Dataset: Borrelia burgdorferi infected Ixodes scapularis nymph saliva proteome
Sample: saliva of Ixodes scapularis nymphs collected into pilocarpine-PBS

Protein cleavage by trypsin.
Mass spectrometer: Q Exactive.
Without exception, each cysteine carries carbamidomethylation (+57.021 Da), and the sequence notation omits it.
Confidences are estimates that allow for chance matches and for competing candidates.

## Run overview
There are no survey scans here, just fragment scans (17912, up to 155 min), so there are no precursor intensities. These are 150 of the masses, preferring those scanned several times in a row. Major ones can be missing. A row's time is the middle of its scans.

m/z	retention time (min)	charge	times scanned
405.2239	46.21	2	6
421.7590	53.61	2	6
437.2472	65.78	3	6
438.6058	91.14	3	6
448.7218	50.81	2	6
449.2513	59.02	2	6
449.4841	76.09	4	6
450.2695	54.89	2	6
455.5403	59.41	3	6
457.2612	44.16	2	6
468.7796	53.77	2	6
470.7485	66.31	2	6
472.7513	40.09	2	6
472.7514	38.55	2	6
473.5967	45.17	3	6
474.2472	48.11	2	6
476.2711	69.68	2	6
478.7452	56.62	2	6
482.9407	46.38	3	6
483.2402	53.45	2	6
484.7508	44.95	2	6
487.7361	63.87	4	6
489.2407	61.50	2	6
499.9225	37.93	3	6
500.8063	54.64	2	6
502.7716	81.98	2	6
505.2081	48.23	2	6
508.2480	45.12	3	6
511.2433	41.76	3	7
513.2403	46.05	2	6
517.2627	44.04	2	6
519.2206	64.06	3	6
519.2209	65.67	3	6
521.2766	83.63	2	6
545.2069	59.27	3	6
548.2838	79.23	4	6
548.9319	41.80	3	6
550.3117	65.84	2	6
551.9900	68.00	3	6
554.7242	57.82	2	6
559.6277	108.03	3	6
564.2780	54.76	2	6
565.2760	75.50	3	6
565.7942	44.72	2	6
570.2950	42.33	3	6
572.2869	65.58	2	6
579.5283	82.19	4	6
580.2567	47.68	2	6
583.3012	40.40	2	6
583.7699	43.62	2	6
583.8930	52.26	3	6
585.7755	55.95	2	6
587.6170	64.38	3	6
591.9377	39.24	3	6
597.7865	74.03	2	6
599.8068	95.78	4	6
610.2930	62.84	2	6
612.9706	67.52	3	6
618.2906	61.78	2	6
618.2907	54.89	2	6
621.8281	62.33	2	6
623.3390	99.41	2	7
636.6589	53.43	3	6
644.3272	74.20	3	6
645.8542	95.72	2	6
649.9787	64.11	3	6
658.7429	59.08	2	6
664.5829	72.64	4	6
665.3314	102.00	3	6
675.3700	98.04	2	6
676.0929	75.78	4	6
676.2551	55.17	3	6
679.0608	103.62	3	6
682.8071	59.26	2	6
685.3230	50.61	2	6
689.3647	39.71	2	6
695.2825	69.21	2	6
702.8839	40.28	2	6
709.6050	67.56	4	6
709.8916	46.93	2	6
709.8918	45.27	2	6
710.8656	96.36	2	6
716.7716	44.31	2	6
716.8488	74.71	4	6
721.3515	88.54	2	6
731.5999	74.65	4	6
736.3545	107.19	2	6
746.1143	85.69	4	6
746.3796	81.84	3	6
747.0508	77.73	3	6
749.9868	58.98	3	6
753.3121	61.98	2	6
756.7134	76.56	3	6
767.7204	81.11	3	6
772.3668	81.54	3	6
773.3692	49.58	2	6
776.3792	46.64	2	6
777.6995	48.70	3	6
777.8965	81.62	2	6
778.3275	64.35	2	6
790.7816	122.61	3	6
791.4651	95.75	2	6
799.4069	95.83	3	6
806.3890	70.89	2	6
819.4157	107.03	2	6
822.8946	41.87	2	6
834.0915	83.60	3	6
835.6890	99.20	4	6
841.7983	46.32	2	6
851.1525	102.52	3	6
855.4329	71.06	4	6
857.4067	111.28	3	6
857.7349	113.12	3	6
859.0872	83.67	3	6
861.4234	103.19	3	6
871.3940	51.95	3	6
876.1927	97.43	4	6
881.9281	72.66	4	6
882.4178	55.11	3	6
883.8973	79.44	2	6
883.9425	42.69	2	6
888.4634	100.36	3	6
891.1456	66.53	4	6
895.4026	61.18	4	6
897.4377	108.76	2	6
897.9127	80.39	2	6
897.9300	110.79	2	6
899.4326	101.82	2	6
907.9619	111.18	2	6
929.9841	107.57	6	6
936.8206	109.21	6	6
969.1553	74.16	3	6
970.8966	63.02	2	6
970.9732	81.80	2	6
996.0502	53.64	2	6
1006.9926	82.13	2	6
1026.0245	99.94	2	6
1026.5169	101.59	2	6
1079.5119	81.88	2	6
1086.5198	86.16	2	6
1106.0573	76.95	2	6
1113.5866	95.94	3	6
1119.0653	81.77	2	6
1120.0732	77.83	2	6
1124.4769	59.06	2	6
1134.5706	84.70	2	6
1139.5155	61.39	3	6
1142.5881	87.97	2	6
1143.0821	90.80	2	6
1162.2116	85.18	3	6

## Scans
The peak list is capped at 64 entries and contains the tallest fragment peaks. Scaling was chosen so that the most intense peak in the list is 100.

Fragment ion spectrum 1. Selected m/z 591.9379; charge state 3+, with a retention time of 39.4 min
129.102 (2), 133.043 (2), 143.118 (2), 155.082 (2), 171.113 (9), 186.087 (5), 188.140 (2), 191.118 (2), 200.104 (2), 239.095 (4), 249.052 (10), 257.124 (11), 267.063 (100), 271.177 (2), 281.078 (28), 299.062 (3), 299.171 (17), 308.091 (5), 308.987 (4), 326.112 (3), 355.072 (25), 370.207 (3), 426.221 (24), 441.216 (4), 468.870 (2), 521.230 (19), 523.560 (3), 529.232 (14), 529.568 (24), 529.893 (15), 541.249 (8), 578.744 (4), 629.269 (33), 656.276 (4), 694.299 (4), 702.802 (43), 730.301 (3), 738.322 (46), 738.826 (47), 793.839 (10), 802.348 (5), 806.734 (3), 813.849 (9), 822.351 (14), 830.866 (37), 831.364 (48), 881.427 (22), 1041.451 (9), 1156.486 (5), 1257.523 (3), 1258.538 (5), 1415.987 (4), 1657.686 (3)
Leading candidate: LGQAFTDCPKDDHNR
Reliability: 99%
What each peak is:
m/z 831.364: y14++ iso1
m/z 738.826: y12++ iso1
m/z 738.322: y12++
m/z 702.802: y11++
m/z 830.866: y14++
m/z 629.269: y10++
m/z 426.221: y3+
m/z 881.427: y7+
m/z 521.230: y8++
m/z 299.171: b3+
m/z 822.351: y14-NH3++
m/z 257.124: internal-GQA
m/z 793.839: y13-NH3++
m/z 171.113: b2+
m/z 1041.451: y8+
m/z 541.249: y4+
m/z 802.348: y13++
m/z 186.087: internal-GQ
m/z 1156.486: y9+
m/z 441.216: y7++
m/z 578.744: y9++
m/z 694.299: y11-NH3++
m/z 656.276: y5+
m/z 1257.523: y10+
m/z 370.207: b4+
m/z 143.118: a2+
m/z 271.177: a3+
m/z 133.043: imm C(cam)
m/z 200.104: internal-QA

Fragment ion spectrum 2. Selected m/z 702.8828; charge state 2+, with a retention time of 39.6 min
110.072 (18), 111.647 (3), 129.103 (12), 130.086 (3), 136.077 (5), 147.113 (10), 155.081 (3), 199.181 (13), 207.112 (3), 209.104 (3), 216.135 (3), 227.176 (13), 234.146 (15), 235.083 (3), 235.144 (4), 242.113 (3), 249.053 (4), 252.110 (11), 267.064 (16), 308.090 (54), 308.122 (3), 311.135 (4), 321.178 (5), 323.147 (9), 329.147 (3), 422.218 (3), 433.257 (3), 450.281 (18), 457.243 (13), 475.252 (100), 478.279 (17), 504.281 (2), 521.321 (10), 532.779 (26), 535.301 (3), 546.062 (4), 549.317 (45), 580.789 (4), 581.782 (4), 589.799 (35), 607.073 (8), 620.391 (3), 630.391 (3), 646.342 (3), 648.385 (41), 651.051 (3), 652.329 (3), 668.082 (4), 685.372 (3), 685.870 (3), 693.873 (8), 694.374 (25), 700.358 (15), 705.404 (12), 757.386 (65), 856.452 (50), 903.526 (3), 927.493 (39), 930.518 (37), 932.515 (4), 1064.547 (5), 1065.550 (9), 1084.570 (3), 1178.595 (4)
Leading candidate: LLNHAVGPQPGSSK
Reliability: 75%
What each peak is:
m/z 475.252: y5+
m/z 757.386: y8+
m/z 856.452: y9+
m/z 549.317: b5+
m/z 648.385: b6+
m/z 927.493: y10+
m/z 930.518: b9+
m/z 589.799: y12++
m/z 532.779: y11++
m/z 694.374: parent-NH3++
m/z 110.072: imm H
m/z 450.281: a4+
m/z 478.279: b4+
m/z 234.146: y2+
m/z 700.358: y7+
m/z 199.181: a2+
m/z 227.176: b2+
m/z 457.243: y5-H2O+
m/z 705.404: b7+
m/z 129.103: y1-H2O+
m/z 252.110: internal-NH
m/z 147.113: y1+
m/z 521.321: a5+
m/z 323.147: internal-NHA
m/z 693.873: parent-H2O++
m/z 321.178: y3+
m/z 1064.547: y11+
m/z 1178.595: y12+
m/z 580.789: y12-H2O++
m/z 242.113: internal-PGS
m/z 620.391: a6+
m/z 209.104: internal-HA
m/z 329.147: internal-PGSS
m/z 422.218: internal-NHAV
m/z 216.135: y2-H2O+
m/z 155.081: internal-GP
m/z 646.342: y13++
m/z 130.086: y1-NH3+

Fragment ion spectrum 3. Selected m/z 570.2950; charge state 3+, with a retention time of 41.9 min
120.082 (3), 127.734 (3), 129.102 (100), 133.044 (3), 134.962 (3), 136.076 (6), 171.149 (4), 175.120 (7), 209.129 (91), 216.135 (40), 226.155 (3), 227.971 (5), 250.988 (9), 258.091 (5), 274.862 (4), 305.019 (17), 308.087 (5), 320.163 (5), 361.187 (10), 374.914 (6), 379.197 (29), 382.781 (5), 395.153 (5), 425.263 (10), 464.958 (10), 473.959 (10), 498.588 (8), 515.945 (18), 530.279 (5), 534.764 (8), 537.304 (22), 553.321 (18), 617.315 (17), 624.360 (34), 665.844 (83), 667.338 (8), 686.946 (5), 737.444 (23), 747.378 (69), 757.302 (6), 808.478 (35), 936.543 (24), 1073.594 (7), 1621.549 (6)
Leading candidate: SKYPCHQALAQHLR
Reliability: 75%
What each peak is:
m/z 665.844: y11++
m/z 747.378: y12++
m/z 216.135: b2+
m/z 808.478: y7+
m/z 624.360: y5+
m/z 379.197: b3+
m/z 936.543: y8+
m/z 737.444: y6+
m/z 537.304: y9++
m/z 553.321: y4+
m/z 617.315: y10++
m/z 361.187: b3-H2O+
m/z 425.263: y3+
m/z 498.588: y12+++
m/z 1073.594: y9+
m/z 175.120: y1+
m/z 136.076: imm Y
m/z 395.153: internal-PCH
m/z 258.091: internal-PC
m/z 133.044: imm C(cam)

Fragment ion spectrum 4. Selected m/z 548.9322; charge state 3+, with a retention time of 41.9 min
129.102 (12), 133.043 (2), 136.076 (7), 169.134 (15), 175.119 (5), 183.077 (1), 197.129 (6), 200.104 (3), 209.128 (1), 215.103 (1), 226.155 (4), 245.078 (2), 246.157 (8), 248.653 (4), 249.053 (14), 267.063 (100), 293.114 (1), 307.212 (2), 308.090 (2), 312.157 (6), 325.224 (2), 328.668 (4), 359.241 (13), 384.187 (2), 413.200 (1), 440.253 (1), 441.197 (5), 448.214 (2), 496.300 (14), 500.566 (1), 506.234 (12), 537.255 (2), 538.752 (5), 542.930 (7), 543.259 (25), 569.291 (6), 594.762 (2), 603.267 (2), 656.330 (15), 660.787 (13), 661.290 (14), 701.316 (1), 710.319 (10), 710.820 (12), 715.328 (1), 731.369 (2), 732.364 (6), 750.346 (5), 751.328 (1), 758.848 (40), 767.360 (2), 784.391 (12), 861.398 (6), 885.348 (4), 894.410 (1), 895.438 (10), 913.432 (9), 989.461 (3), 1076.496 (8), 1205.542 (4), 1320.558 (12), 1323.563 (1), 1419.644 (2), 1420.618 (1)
Leading candidate: KPVDEYEQCHLAR
Reliability: 99%
What each peak is:
m/z 758.848: y12++
m/z 543.259: parent-NH3+++
m/z 169.134: internal-PV-CO
m/z 656.330: y5+
m/z 661.290: y10++ iso1
m/z 496.300: y4+
m/z 359.241: y3+
m/z 660.787: y10++
m/z 1320.558: y10+
m/z 710.820: y11++ iso1
m/z 506.234: y12+++
m/z 784.391: y6+
m/z 710.319: y11++
m/z 913.432: y7+
m/z 1076.496: y8+
m/z 246.157: y2+
m/z 136.076: imm Y
m/z 542.930: parent-H2O+++
m/z 569.291: b5+
m/z 732.364: b6+
m/z 861.398: b7+
m/z 197.129: internal-PV
m/z 312.157: internal-PVD
m/z 175.119: y1+
m/z 538.752: y8++
m/z 441.197: internal-PVDE
m/z 226.155: b2+
m/z 328.668: y5++
m/z 248.653: y4++
m/z 1205.542: y9+
m/z 989.461: b8+
m/z 133.043: imm C(cam)
m/z 448.214: y7-H2O++
m/z 325.224: b3+
m/z 307.212: b3-H2O+
m/z 603.267: y9++
m/z 384.187: y6-NH3++
m/z 767.360: y6-NH3+
m/z 594.762: y9-NH3++
m/z 1419.644: y11+
m/z 245.078: internal-DE
m/z 209.128: b2-NH3+
m/z 701.316: y11-H2O++
m/z 715.328: b6-NH3+
m/z 293.114: internal-EY
m/z 215.103: internal-VD
m/z 440.253: b4+

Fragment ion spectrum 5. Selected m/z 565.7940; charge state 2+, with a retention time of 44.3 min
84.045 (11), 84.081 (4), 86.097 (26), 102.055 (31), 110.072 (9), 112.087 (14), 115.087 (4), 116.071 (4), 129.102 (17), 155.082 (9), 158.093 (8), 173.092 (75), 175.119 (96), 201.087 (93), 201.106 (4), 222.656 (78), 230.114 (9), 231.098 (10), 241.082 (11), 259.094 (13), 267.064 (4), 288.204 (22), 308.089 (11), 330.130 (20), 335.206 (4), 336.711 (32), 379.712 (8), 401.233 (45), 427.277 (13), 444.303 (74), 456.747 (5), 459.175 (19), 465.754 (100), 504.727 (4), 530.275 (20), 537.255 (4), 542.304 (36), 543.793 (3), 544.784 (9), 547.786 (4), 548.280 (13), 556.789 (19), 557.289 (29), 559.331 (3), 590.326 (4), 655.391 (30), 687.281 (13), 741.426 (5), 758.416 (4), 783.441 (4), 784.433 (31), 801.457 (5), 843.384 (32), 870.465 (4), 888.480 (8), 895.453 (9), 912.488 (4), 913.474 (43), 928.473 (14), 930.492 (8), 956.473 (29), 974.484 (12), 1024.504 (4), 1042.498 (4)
Leading candidate: AEEELDRIR
Reliability: 99%
What each peak is:
m/z 465.754: y7++
m/z 175.119: y1+
m/z 201.087: b2+
m/z 173.092: a2+
m/z 444.303: y3+
m/z 401.233: y6++
m/z 913.474: y7-NH3+
m/z 542.304: y4-NH3+
m/z 336.711: y5++
m/z 843.384: b7+
m/z 784.433: y6-NH3+
m/z 102.055: imm E
m/z 655.391: y5-NH3+
m/z 956.473: b8+
m/z 86.097: imm L/I
m/z 288.204: y2+
m/z 530.275: y8++
m/z 330.130: b3+
m/z 556.789: parent-H2O++
m/z 459.175: b4+
m/z 112.087: imm R-NH3
m/z 928.473: a8+
m/z 259.094: internal-EE
m/z 427.277: y3-NH3+
m/z 687.281: b6+
m/z 241.082: internal-EE-H2O
m/z 84.045: imm E-H2O
m/z 231.098: internal-EE-CO
m/z 930.492: y7+
m/z 158.093: y1-NH3+
m/z 801.457: y6+
m/z 456.747: y7-H2O++
m/z 783.441: y6-H2O+
m/z 912.488: y7-H2O+
m/z 559.331: y4+

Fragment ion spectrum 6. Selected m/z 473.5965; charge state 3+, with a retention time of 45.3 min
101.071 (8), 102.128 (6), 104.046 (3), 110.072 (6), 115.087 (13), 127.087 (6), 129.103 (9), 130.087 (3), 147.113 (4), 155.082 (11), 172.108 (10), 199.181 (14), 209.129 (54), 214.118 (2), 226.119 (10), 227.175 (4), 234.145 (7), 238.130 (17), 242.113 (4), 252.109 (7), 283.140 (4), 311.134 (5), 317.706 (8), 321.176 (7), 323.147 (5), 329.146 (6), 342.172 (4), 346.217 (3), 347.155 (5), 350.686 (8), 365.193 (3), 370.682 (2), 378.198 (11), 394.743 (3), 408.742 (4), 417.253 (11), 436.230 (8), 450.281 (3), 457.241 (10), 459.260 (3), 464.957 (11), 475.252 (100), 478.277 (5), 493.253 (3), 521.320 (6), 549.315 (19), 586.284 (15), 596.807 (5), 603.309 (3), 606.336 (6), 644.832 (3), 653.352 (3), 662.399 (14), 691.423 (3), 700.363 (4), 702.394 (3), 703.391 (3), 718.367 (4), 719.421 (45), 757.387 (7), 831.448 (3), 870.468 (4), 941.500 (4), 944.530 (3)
Leading candidate: LLNHAVGPQPGSTK
Reliability: 40%
What each peak is:
m/z 549.315: b5+
m/z 199.181: a2+
m/z 129.103: y1-H2O+
m/z 101.071: imm Q
m/z 521.320: a5+
m/z 110.072: imm H
m/z 478.277: b4+
m/z 596.807: y12++
m/z 147.113: y1+
m/z 941.500: y10+
m/z 227.175: b2+
m/z 870.468: y9+
m/z 653.352: y13++
m/z 450.281: a4+
m/z 644.832: y13-NH3++
m/z 130.087: y1-NH3+

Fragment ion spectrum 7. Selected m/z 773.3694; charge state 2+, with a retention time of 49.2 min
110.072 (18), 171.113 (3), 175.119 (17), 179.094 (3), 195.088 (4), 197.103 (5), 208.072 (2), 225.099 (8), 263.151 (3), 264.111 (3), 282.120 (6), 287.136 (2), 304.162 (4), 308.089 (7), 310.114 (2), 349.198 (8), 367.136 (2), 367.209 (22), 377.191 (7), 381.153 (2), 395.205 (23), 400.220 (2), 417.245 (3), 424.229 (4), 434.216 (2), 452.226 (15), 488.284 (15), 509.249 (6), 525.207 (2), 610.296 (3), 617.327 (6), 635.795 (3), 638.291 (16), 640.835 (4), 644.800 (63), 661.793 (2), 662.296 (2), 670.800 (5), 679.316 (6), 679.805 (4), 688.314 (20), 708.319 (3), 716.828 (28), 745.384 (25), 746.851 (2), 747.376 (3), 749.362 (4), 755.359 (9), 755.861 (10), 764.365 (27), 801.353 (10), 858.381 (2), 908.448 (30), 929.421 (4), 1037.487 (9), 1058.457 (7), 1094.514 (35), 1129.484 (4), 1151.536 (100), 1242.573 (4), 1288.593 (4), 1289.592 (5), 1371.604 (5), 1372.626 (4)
Leading candidate: IGSHGGEYGAEALER
Reliability: 99%
What each peak is:
m/z 1151.536: y11+
m/z 644.800: y12++
m/z 1094.514: y10+
m/z 908.448: y8+
m/z 716.828: y14++
m/z 764.365: parent-H2O++
m/z 745.384: y7+
m/z 395.205: b4+
m/z 367.209: a4+
m/z 688.314: y13++
m/z 110.072: imm H
m/z 175.119: y1+
m/z 638.291: b7+
m/z 488.284: y4+
m/z 452.226: b5+
m/z 801.353: b8+
m/z 1037.487: y9+
m/z 225.099: internal-SH
m/z 377.191: b4-H2O+
m/z 1058.457: b11+
m/z 617.327: y5+
m/z 282.120: internal-GSH
m/z 509.249: b6+
m/z 679.316: y13-H2O++
m/z 197.103: internal-SH-CO
m/z 1289.592: y12+ iso1
m/z 1129.484: b12+
m/z 195.088: internal-HG
m/z 929.421: b10+
m/z 424.229: a5+
m/z 679.805: y13-NH3++
m/z 1242.573: b13+
m/z 304.162: y2+
m/z 1288.593: y12+
m/z 417.245: y3+
m/z 708.319: y14-NH3++
m/z 635.795: y12-H2O++
m/z 610.296: a7+
m/z 171.113: b2+
m/z 264.111: internal-GSH-H2O
m/z 381.153: internal-HGGE
m/z 858.381: b9+
m/z 287.136: y2-NH3+
m/z 400.220: y3-NH3+
m/z 434.216: b5-H2O+

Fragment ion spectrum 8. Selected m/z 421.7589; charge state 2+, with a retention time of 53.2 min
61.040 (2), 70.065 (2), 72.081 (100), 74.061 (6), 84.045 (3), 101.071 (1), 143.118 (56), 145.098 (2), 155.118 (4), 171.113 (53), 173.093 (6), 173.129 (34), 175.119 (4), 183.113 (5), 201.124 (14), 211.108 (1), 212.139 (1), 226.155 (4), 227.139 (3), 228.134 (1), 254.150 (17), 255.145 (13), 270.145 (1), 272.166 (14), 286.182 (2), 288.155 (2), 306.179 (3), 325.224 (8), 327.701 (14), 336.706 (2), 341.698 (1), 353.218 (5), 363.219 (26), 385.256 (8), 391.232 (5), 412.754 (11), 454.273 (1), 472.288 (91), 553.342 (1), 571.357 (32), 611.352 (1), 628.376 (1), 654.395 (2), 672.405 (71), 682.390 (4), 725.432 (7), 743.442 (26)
Leading candidate: VATVSLPR
Reliability: 99%
What each peak is:
m/z 72.081: imm V
m/z 472.288: y4+
m/z 672.405: y6+
m/z 143.118: a2+
m/z 171.113: b2+
m/z 173.129: internal-TV-CO
m/z 571.357: y5+
m/z 363.219: y7-H2O++
m/z 743.442: y7+
m/z 254.150: b3-H2O+
m/z 327.701: y6-H2O++
m/z 201.124: internal-TV
m/z 255.145: y2-NH3+
m/z 412.754: parent-H2O++
m/z 385.256: y3+
m/z 725.432: y7-H2O+
m/z 74.061: imm T
m/z 173.093: internal-AT
m/z 183.113: internal-TV-H2O
m/z 353.218: b4-H2O+
m/z 175.119: y1+
m/z 70.065: imm P
m/z 145.098: internal-AT-CO
m/z 286.182: y5++
m/z 654.395: y6-H2O+
m/z 336.706: y6++
m/z 288.155: internal-TVS
m/z 228.134: y4-NH3++
m/z 454.273: y4-H2O+
m/z 270.145: internal-TVS-H2O

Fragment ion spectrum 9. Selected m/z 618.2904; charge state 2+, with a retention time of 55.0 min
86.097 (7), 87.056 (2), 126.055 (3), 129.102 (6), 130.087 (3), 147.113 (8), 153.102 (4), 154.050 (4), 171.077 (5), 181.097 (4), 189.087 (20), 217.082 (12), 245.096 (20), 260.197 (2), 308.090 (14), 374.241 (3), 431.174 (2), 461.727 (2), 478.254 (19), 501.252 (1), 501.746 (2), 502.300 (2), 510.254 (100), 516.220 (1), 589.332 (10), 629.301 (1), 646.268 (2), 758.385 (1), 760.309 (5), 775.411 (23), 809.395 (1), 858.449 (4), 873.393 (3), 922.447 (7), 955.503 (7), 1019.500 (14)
Leading candidate: SEPM(ox)WSQNIK
Reliability: 99%
What each peak is:
m/z 510.254: y8++
m/z 775.411: y6+
m/z 189.087: a2+
m/z 245.096: internal-PM(ox)
m/z 478.254: y8-CH4SO++
m/z 1019.500: y8+
m/z 217.082: b2+
m/z 589.332: y5+
m/z 147.113: y1+
m/z 922.447: y7+
m/z 86.097: imm L/I
m/z 955.503: y8-CH4SO+
m/z 129.102: y1-H2O+
m/z 760.309: internal-PM(ox)WSQN
m/z 858.449: y7-CH4SO+
m/z 130.087: y1-NH3+
m/z 374.241: y3+
m/z 431.174: internal-PM(ox)W
m/z 260.197: y2+
m/z 502.300: y4+
m/z 646.268: internal-PM(ox)WSQ
m/z 461.727: y7++
m/z 87.056: imm N
m/z 501.252: y8-H2O++
m/z 516.220: internal-WSQN
m/z 758.385: y6-NH3+

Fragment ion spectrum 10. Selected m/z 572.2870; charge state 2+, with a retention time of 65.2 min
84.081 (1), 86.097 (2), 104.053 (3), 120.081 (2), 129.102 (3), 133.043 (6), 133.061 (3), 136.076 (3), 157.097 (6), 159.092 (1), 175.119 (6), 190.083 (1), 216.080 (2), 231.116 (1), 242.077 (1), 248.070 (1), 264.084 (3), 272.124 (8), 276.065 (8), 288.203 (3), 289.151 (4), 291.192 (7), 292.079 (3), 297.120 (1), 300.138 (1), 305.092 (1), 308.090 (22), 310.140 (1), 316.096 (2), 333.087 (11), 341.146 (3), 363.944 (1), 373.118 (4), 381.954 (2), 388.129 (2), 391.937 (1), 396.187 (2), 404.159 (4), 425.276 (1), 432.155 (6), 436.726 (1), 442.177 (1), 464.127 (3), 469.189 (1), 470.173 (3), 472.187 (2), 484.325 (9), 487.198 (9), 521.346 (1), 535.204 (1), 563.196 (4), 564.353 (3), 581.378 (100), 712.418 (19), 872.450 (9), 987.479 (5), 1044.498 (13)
Leading candidate: VGDCMPPVLR
Reliability: 99%
What each peak is:
m/z 581.378: y5+
m/z 712.418: y6+
m/z 1044.498: y9+
m/z 333.087: internal-GDC
m/z 484.325: y4+
m/z 872.450: y7+
m/z 272.124: b3+
m/z 276.065: internal-DC
m/z 291.192: y5++
m/z 175.119: y1+
m/z 157.097: b2+
m/z 133.043: imm C(cam)
m/z 432.155: b4+
m/z 987.479: y8+
m/z 404.159: a4+
m/z 563.196: b5+
m/z 464.127: internal-GDCM
m/z 564.353: y5-NH3+
m/z 288.203: y2+
m/z 129.102: a2+
m/z 264.084: internal-CM-CO
m/z 104.053: imm M
m/z 292.079: internal-CM
m/z 86.097: imm L/I
m/z 248.070: internal-DC-CO
m/z 436.726: y7++
m/z 535.204: a5+

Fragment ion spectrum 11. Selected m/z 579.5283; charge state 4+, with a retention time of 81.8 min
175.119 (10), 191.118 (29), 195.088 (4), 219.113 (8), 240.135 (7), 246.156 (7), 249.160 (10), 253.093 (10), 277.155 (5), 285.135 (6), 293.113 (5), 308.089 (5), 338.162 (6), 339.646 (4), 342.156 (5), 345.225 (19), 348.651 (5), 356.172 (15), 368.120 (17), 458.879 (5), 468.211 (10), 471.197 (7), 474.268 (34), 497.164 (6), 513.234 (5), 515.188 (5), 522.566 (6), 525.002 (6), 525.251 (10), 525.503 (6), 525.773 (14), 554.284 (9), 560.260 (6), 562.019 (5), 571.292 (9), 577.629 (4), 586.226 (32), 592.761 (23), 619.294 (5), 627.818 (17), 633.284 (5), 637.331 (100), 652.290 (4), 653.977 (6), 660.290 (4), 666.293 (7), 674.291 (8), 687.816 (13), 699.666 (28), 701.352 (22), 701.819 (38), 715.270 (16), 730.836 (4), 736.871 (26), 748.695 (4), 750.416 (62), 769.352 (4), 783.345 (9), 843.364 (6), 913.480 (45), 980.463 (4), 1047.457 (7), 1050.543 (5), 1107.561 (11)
Leading candidate: AFHDDEKAFFGHYLYEVAR
Reliability: 99%
What each peak is:
m/z 637.331: y5+
m/z 750.416: y6+
m/z 913.480: y7+
m/z 701.819: b12++
m/z 474.268: y4+
m/z 586.226: b5+
m/z 191.118: a2+
m/z 699.666: y17+++
m/z 736.871: y12++
m/z 701.352: y11++
m/z 345.225: y3+
m/z 627.818: y10++
m/z 368.120: internal-HDD
m/z 715.270: b6+
m/z 356.172: b3+
m/z 525.773: y8++
m/z 1107.561: y9+
m/z 253.093: internal-HD
m/z 468.211: b12+++
m/z 175.119: y1+
m/z 249.160: internal-YL-CO
m/z 525.251: y17++++ iso1
m/z 554.284: y9++
m/z 783.345: b13++
m/z 219.113: b2+
m/z 471.197: b4+
m/z 246.156: y2+
m/z 525.503: y17++++ iso2
m/z 285.135: internal-FH
m/z 497.164: internal-HDDE
m/z 525.002: y17++++
m/z 338.162: b3-H2O+
m/z 560.260: b14+++
m/z 522.566: b13+++
m/z 843.364: b7+
m/z 653.977: y16+++
m/z 633.284: b11++
m/z 1050.543: y8+
m/z 342.156: internal-FGH
m/z 293.113: internal-YE
m/z 277.155: internal-YL
m/z 515.188: internal-FHDD
m/z 748.695: y18+++
m/z 195.088: internal-GH
m/z 980.463: y16++

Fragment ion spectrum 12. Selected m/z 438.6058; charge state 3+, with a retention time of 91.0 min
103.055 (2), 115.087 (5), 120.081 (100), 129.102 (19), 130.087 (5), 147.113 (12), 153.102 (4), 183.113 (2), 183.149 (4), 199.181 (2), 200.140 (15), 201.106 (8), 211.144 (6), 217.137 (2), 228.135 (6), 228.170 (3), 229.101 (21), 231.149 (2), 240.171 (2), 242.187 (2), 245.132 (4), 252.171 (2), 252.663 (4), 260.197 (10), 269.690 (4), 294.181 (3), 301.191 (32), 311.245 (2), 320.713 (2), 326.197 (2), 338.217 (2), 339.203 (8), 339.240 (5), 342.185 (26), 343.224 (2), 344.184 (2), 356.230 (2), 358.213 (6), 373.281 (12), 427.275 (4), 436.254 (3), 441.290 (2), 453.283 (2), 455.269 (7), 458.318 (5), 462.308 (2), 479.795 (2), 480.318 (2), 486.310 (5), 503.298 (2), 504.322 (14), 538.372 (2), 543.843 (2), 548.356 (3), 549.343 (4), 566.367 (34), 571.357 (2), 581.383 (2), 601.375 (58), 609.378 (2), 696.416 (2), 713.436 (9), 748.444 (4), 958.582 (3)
Leading candidate: NLKPLFPMLLK
Reliability: 99%
What each peak is:
m/z 120.081: imm F
m/z 601.375: y5+
m/z 566.367: b5+
m/z 301.191: y5++
m/z 342.185: internal-PML
m/z 229.101: internal-PM
m/z 129.102: y1-H2O+
m/z 200.140: a2+
m/z 504.322: y4+
m/z 373.281: y3+
m/z 147.113: y1+
m/z 260.197: y2+
m/z 713.436: b6+
m/z 201.106: internal-PM-CO
m/z 339.203: b3-NH3+
m/z 455.269: internal-PLFP
m/z 228.135: b2+
m/z 211.144: internal-PL
m/z 358.213: internal-PLF
m/z 486.310: y4-H2O+
m/z 130.087: y1-NH3+
m/z 339.240: internal-LKP
m/z 183.149: internal-PL-CO
m/z 549.343: b5-NH3+
m/z 252.663: y4++
m/z 245.132: internal-ML
m/z 748.444: y6+
m/z 958.582: y8+
m/z 436.254: b4-NH3+
m/z 548.356: b5-H2O+
m/z 356.230: b3+
m/z 479.795: y8++
m/z 242.187: y2-H2O+
m/z 453.283: b4+
m/z 538.372: a5+
m/z 217.137: internal-ML-CO
m/z 543.843: y9++
m/z 338.217: b3-H2O+

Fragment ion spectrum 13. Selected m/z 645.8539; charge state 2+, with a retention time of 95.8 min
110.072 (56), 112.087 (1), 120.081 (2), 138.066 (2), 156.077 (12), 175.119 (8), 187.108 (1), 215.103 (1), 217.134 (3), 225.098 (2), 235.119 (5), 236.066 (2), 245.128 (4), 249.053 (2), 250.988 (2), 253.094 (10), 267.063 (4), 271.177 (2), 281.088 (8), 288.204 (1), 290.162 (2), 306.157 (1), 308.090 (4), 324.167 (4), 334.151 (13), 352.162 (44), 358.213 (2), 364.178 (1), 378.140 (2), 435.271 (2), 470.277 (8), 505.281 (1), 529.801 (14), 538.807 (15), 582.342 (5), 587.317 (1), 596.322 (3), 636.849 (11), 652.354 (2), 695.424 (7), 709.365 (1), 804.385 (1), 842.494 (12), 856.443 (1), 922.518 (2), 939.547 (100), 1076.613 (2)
Leading candidate: VDHPFLFFIR
Reliability: 95%
Also possible: VDHPFIFFIR, probability 5%
What each peak is under the best match:
m/z 939.547: y7+
m/z 110.072: imm H
m/z 352.162: b3+
m/z 538.807: y8++
m/z 334.151: b3-H2O+
m/z 842.494: y6+
m/z 636.849: parent-H2O++
m/z 253.094: internal-DH
m/z 470.277: y7++
m/z 175.119: y1+
m/z 695.424: y5+
m/z 582.342: y4+
m/z 235.119: internal-HP
m/z 245.128: internal-PF
m/z 324.167: a3+
m/z 596.322: y9++
m/z 217.134: internal-PF-CO
m/z 120.081: imm F
m/z 435.271: y3+
m/z 225.098: internal-DH-CO
m/z 358.213: internal-PFL
m/z 922.518: y7-NH3+
m/z 1076.613: y8+
m/z 271.177: y2-NH3+
m/z 652.354: internal-PFLFF
m/z 505.281: internal-PFLF
m/z 112.087: imm R-NH3
m/z 187.108: a2+
m/z 215.103: b2+
m/z 587.317: y9-H2O++
m/z 856.443: b7+
m/z 709.365: b6+
m/z 288.204: y2+

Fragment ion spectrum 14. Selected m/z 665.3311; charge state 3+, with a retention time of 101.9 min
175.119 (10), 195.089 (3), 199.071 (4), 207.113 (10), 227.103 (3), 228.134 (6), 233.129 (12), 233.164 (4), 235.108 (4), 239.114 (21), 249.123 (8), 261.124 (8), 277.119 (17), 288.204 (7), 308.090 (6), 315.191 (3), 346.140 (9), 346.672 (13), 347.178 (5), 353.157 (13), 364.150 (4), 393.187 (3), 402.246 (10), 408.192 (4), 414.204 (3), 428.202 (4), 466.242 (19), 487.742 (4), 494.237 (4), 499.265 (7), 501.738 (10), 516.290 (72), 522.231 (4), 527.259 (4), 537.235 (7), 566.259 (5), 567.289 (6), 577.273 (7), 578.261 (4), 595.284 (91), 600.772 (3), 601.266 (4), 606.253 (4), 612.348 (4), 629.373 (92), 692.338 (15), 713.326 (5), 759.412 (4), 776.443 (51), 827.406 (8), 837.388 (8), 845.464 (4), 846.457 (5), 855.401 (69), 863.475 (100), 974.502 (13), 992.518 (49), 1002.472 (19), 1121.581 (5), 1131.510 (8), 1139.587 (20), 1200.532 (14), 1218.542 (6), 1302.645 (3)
Leading candidate: THNLEPYFESFINNLR
Reliability: 98%
What each peak is:
m/z 863.475: y7+
m/z 629.373: y5+
m/z 595.284: b5+
m/z 516.290: y4+
m/z 855.401: b7+
m/z 776.443: y6+
m/z 992.518: y8+
m/z 239.114: b2+
m/z 1139.587: y9+
m/z 466.242: b4+
m/z 1002.472: b8+
m/z 277.119: internal-FE
m/z 692.338: b6+
m/z 1200.532: b10-H2O+
m/z 974.502: y8-H2O+
m/z 346.672: b6++
m/z 353.157: b3+
m/z 233.129: internal-PY-CO
m/z 207.113: internal-SF-CO
m/z 175.119: y1+
m/z 402.246: y3+
m/z 501.738: b8++
m/z 346.140: internal-FES-H2O
m/z 1131.510: b9+
m/z 827.406: a7+
m/z 261.124: internal-PY
m/z 837.388: b7-H2O+
m/z 249.123: internal-FE-CO
m/z 577.273: b5-H2O+
m/z 288.204: y2+
m/z 499.265: y4-NH3+
m/z 537.235: internal-EPYF
m/z 1218.542: b10+
m/z 567.289: a5+
m/z 228.134: internal-NL
m/z 1121.581: y9-H2O+
m/z 566.259: b9++
m/z 578.261: b5-NH3+
m/z 408.192: internal-PYF
m/z 364.150: internal-FES
m/z 494.237: internal-HNLE
m/z 235.108: internal-SF
m/z 845.464: y7-H2O+
m/z 612.348: y5-NH3+
m/z 428.202: b7++
m/z 601.266: b10-NH3++
m/z 759.412: y6-NH3+
m/z 600.772: b10-H2O++
m/z 315.191: y5++
m/z 227.103: internal-EP
m/z 1302.645: y10+

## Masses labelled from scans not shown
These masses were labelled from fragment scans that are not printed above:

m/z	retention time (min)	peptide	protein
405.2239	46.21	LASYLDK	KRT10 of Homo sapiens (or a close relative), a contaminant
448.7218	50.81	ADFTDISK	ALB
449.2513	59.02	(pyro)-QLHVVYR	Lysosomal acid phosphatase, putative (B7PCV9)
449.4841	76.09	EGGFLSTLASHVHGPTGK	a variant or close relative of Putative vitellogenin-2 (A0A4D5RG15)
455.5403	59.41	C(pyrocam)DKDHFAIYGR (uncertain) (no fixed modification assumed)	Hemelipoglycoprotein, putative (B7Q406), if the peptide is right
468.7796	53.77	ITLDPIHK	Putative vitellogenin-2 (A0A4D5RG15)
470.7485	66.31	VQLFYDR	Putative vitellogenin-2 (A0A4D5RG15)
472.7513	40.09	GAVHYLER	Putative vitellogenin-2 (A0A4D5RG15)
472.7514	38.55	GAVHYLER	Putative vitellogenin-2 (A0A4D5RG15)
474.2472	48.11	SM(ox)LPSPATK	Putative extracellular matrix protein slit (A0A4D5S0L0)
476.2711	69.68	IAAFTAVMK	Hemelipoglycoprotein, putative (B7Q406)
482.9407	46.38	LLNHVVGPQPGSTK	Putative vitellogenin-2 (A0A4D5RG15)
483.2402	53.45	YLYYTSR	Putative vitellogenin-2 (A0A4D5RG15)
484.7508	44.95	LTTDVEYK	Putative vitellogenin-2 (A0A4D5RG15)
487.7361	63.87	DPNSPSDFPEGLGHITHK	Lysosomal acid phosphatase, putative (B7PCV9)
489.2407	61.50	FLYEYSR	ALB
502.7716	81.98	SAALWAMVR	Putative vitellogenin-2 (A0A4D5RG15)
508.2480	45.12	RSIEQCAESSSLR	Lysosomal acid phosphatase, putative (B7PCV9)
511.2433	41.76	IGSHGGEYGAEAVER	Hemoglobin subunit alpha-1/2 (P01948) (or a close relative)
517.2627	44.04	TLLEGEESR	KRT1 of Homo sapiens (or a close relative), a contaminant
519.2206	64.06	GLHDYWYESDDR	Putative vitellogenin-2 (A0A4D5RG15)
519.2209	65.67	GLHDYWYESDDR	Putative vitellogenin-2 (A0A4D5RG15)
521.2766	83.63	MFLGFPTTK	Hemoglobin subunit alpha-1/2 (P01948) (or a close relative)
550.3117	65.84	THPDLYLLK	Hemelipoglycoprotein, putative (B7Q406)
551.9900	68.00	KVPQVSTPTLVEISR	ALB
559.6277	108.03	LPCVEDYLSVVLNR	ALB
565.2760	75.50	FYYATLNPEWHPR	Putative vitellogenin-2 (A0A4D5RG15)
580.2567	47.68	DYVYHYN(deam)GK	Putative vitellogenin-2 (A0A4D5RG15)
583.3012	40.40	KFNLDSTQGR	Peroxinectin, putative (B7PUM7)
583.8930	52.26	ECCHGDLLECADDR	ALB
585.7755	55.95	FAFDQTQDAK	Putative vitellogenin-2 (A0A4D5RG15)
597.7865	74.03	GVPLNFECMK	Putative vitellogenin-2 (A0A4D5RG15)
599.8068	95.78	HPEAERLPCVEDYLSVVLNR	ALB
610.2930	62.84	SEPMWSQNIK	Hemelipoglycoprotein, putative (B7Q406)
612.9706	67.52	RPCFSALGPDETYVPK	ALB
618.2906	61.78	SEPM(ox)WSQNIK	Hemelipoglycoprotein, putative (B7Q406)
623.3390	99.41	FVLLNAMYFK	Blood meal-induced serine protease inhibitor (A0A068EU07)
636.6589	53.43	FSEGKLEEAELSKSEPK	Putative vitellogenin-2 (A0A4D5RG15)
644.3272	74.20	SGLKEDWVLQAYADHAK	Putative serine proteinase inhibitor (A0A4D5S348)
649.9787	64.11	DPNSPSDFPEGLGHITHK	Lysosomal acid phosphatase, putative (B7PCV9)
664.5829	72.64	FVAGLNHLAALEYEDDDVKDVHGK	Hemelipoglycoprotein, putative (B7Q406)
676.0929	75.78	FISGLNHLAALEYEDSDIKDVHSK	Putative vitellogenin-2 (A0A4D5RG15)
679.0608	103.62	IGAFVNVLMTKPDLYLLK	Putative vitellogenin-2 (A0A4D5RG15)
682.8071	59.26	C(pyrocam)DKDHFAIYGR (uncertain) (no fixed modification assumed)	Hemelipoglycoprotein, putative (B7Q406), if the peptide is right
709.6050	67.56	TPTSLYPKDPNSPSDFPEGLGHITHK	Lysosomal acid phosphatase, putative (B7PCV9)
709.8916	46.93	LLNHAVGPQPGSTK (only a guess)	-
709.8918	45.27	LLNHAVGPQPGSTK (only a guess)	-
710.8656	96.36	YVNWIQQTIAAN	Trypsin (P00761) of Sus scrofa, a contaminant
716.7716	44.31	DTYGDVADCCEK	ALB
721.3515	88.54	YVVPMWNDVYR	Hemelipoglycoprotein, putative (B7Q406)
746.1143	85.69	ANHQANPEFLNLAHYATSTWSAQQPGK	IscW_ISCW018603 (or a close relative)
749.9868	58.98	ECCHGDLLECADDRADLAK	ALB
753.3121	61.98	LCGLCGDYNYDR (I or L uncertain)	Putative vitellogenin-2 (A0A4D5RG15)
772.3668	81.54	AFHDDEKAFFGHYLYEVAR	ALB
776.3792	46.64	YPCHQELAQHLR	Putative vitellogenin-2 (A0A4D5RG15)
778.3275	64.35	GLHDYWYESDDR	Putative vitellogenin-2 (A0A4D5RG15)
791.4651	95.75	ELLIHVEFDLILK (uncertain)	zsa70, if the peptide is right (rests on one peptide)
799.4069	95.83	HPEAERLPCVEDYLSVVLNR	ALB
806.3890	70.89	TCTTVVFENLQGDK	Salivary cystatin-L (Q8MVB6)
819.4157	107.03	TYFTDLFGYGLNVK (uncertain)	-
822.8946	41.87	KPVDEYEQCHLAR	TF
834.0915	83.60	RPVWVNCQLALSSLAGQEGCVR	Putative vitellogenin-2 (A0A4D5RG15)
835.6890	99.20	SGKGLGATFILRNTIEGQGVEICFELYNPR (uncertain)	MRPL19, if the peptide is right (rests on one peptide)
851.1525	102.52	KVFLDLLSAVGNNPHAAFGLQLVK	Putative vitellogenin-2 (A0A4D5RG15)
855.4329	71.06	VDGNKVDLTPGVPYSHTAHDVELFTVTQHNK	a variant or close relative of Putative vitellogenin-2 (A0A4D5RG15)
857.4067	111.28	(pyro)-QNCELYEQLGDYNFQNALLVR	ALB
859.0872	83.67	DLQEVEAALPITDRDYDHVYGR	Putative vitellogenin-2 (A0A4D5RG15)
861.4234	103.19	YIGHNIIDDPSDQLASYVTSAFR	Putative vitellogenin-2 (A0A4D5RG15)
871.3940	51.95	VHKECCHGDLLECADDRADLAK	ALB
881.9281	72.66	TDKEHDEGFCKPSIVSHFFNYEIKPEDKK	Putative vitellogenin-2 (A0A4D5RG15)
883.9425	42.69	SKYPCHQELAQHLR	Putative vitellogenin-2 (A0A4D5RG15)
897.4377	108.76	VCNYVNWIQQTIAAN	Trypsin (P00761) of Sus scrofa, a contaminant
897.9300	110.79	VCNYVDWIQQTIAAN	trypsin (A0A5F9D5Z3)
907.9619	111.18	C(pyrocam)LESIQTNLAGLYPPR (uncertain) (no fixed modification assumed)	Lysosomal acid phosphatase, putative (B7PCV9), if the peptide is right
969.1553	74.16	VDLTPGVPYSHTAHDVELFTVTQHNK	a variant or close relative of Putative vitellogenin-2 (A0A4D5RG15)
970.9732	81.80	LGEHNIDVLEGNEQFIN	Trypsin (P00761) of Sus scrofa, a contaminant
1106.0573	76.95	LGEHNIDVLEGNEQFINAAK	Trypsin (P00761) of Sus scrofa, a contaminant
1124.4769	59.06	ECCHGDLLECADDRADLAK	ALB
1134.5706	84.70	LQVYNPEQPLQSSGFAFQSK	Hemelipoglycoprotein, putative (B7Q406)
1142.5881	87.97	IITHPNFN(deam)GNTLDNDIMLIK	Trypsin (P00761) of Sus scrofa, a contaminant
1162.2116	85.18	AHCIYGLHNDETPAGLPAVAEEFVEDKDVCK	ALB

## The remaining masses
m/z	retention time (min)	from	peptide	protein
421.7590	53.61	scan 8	VATVSLPR	Trypsin (P00761) of Sus scrofa, a contaminant
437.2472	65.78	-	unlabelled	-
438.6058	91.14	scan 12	NLKPLFPMLLK	Putative vitellogenin-2 (A0A4D5RG15)
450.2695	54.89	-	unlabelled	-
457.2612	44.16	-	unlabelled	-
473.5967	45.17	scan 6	LLNHAVGPQPGSTK (only a guess)	-
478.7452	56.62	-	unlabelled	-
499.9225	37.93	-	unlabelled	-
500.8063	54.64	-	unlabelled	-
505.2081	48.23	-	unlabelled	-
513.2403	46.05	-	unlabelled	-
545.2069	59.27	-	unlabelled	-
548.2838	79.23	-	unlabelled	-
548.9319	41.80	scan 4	KPVDEYEQCHLAR	TF
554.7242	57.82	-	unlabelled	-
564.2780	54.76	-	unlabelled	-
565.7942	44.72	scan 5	AEEELDRIR	Lysosomal acid phosphatase, putative (B7PCV9)
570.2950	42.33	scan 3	SKYPCHQALAQHLR (uncertain)	-
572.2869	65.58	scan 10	VGDCMPPVLR	Salivary anticoagulant protein P23 (F6KSY2)
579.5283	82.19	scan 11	AFHDDEKAFFGHYLYEVAR	ALB
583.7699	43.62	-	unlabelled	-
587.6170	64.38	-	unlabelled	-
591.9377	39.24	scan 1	LGQAFTDCPKDDHNR	Secreted protein, putative (B7P1X2)
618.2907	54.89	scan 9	SEPM(ox)WSQNIK	Hemelipoglycoprotein, putative (B7Q406)
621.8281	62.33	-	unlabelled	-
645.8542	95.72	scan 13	VDHPFLFFIR	Blood meal-induced serine protease inhibitor (A0A068EU07)
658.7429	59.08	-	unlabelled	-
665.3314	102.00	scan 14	THNLEPYFESFINNLR	KRT1 of Homo sapiens (or a close relative), a contaminant
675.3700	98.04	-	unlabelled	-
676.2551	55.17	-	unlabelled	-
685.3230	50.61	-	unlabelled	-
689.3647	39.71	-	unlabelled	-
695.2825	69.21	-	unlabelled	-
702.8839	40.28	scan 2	LLNHAVGPQPGSSK (uncertain)	-
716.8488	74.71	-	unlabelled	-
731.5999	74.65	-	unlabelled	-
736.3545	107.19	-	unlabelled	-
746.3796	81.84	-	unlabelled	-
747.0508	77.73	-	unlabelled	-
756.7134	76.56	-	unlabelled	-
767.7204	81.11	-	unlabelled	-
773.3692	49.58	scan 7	IGSHGGEYGAEALER	a variant or close relative of Hemoglobin subunit alpha-1/2 (P01948)
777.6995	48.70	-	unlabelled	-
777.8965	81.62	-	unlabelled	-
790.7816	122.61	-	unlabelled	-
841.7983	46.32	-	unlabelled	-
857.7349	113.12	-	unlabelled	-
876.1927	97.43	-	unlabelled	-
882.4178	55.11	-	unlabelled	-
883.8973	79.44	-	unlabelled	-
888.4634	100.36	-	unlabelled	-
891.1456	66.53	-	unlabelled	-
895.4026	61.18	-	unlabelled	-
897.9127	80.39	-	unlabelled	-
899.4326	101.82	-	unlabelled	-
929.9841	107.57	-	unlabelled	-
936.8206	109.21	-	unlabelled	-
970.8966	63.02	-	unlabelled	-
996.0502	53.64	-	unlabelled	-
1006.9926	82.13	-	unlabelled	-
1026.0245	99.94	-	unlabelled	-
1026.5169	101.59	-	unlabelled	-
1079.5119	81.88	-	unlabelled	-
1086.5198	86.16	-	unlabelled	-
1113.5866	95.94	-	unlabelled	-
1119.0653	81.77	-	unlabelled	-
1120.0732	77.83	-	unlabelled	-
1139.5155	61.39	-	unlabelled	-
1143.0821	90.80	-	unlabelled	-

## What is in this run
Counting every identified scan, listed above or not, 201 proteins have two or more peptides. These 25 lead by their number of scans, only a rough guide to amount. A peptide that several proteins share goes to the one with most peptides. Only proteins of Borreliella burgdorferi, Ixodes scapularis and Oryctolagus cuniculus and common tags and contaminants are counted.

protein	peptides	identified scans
Putative vitellogenin-2 (A0A4D5RG15)	194	2115
Albumin (ALB, P49065, Oryctolagus cuniculus)	62	974
Trypsin (P00761, Sus scrofa), a common contaminant	42	678
Hemelipoglycoprotein, putative (IscW_ISCW021709, B7Q406)	65	444
Putative salivary protein (8037993, Q4PN05)	9	225
Lysosomal acid phosphatase, putative (8028036, B7PCV9)	28	218
Putative serine proteinase inhibitor (A0A4D5S348)	31	165
TEP1-F (A0A4D5RH81)	56	161
Salivary anticoagulant protein P23 (F6KSY2)	9	149
Putative alpha-macroglobulin (A0A4D5RM39)	44	118
Serotransferrin (TF, P19134, Oryctolagus cuniculus)	31	115
Keratin, type I cytoskeletal 10 (KRT10, P13645, Homo sapiens), a common contaminant	31	115
Keratin, type II cytoskeletal 1 (KRT1, P04264, Homo sapiens), a common contaminant	30	106
Salivary cystatin-L (IscW_ISCW018603, B7PKZ2)	15	95
Hemelipoglycoprotein, putative (IscW_ISCW012424, B7QGE3)	34	88
Putative actin (A0A4D5RXR0)	14	88
Blood meal-induced serine protease inhibitor (A0A068EU07)	26	80
Putative vitellogenin-1 (A0A4D5RGV6)	37	69
Secreted cystatin, putative (8053082, B7PKZ0)	10	69
Hemoglobin subunit alpha-1/2 (P01948, Oryctolagus cuniculus)	8	66
Keratin, type I cytoskeletal 9 (KRT9, P35527, Homo sapiens), a common contaminant	21	65
Arginine kinase (A0A4D5RY41)	15	63
Putative serine proteinase inhibitor (A0A4D5RGN0)	18	60
Peroxinectin, putative (IscW_ISCW007552, B7PUM7)	25	56
Albumin (ALB, P02769, Bos taurus), a common contaminant	21	55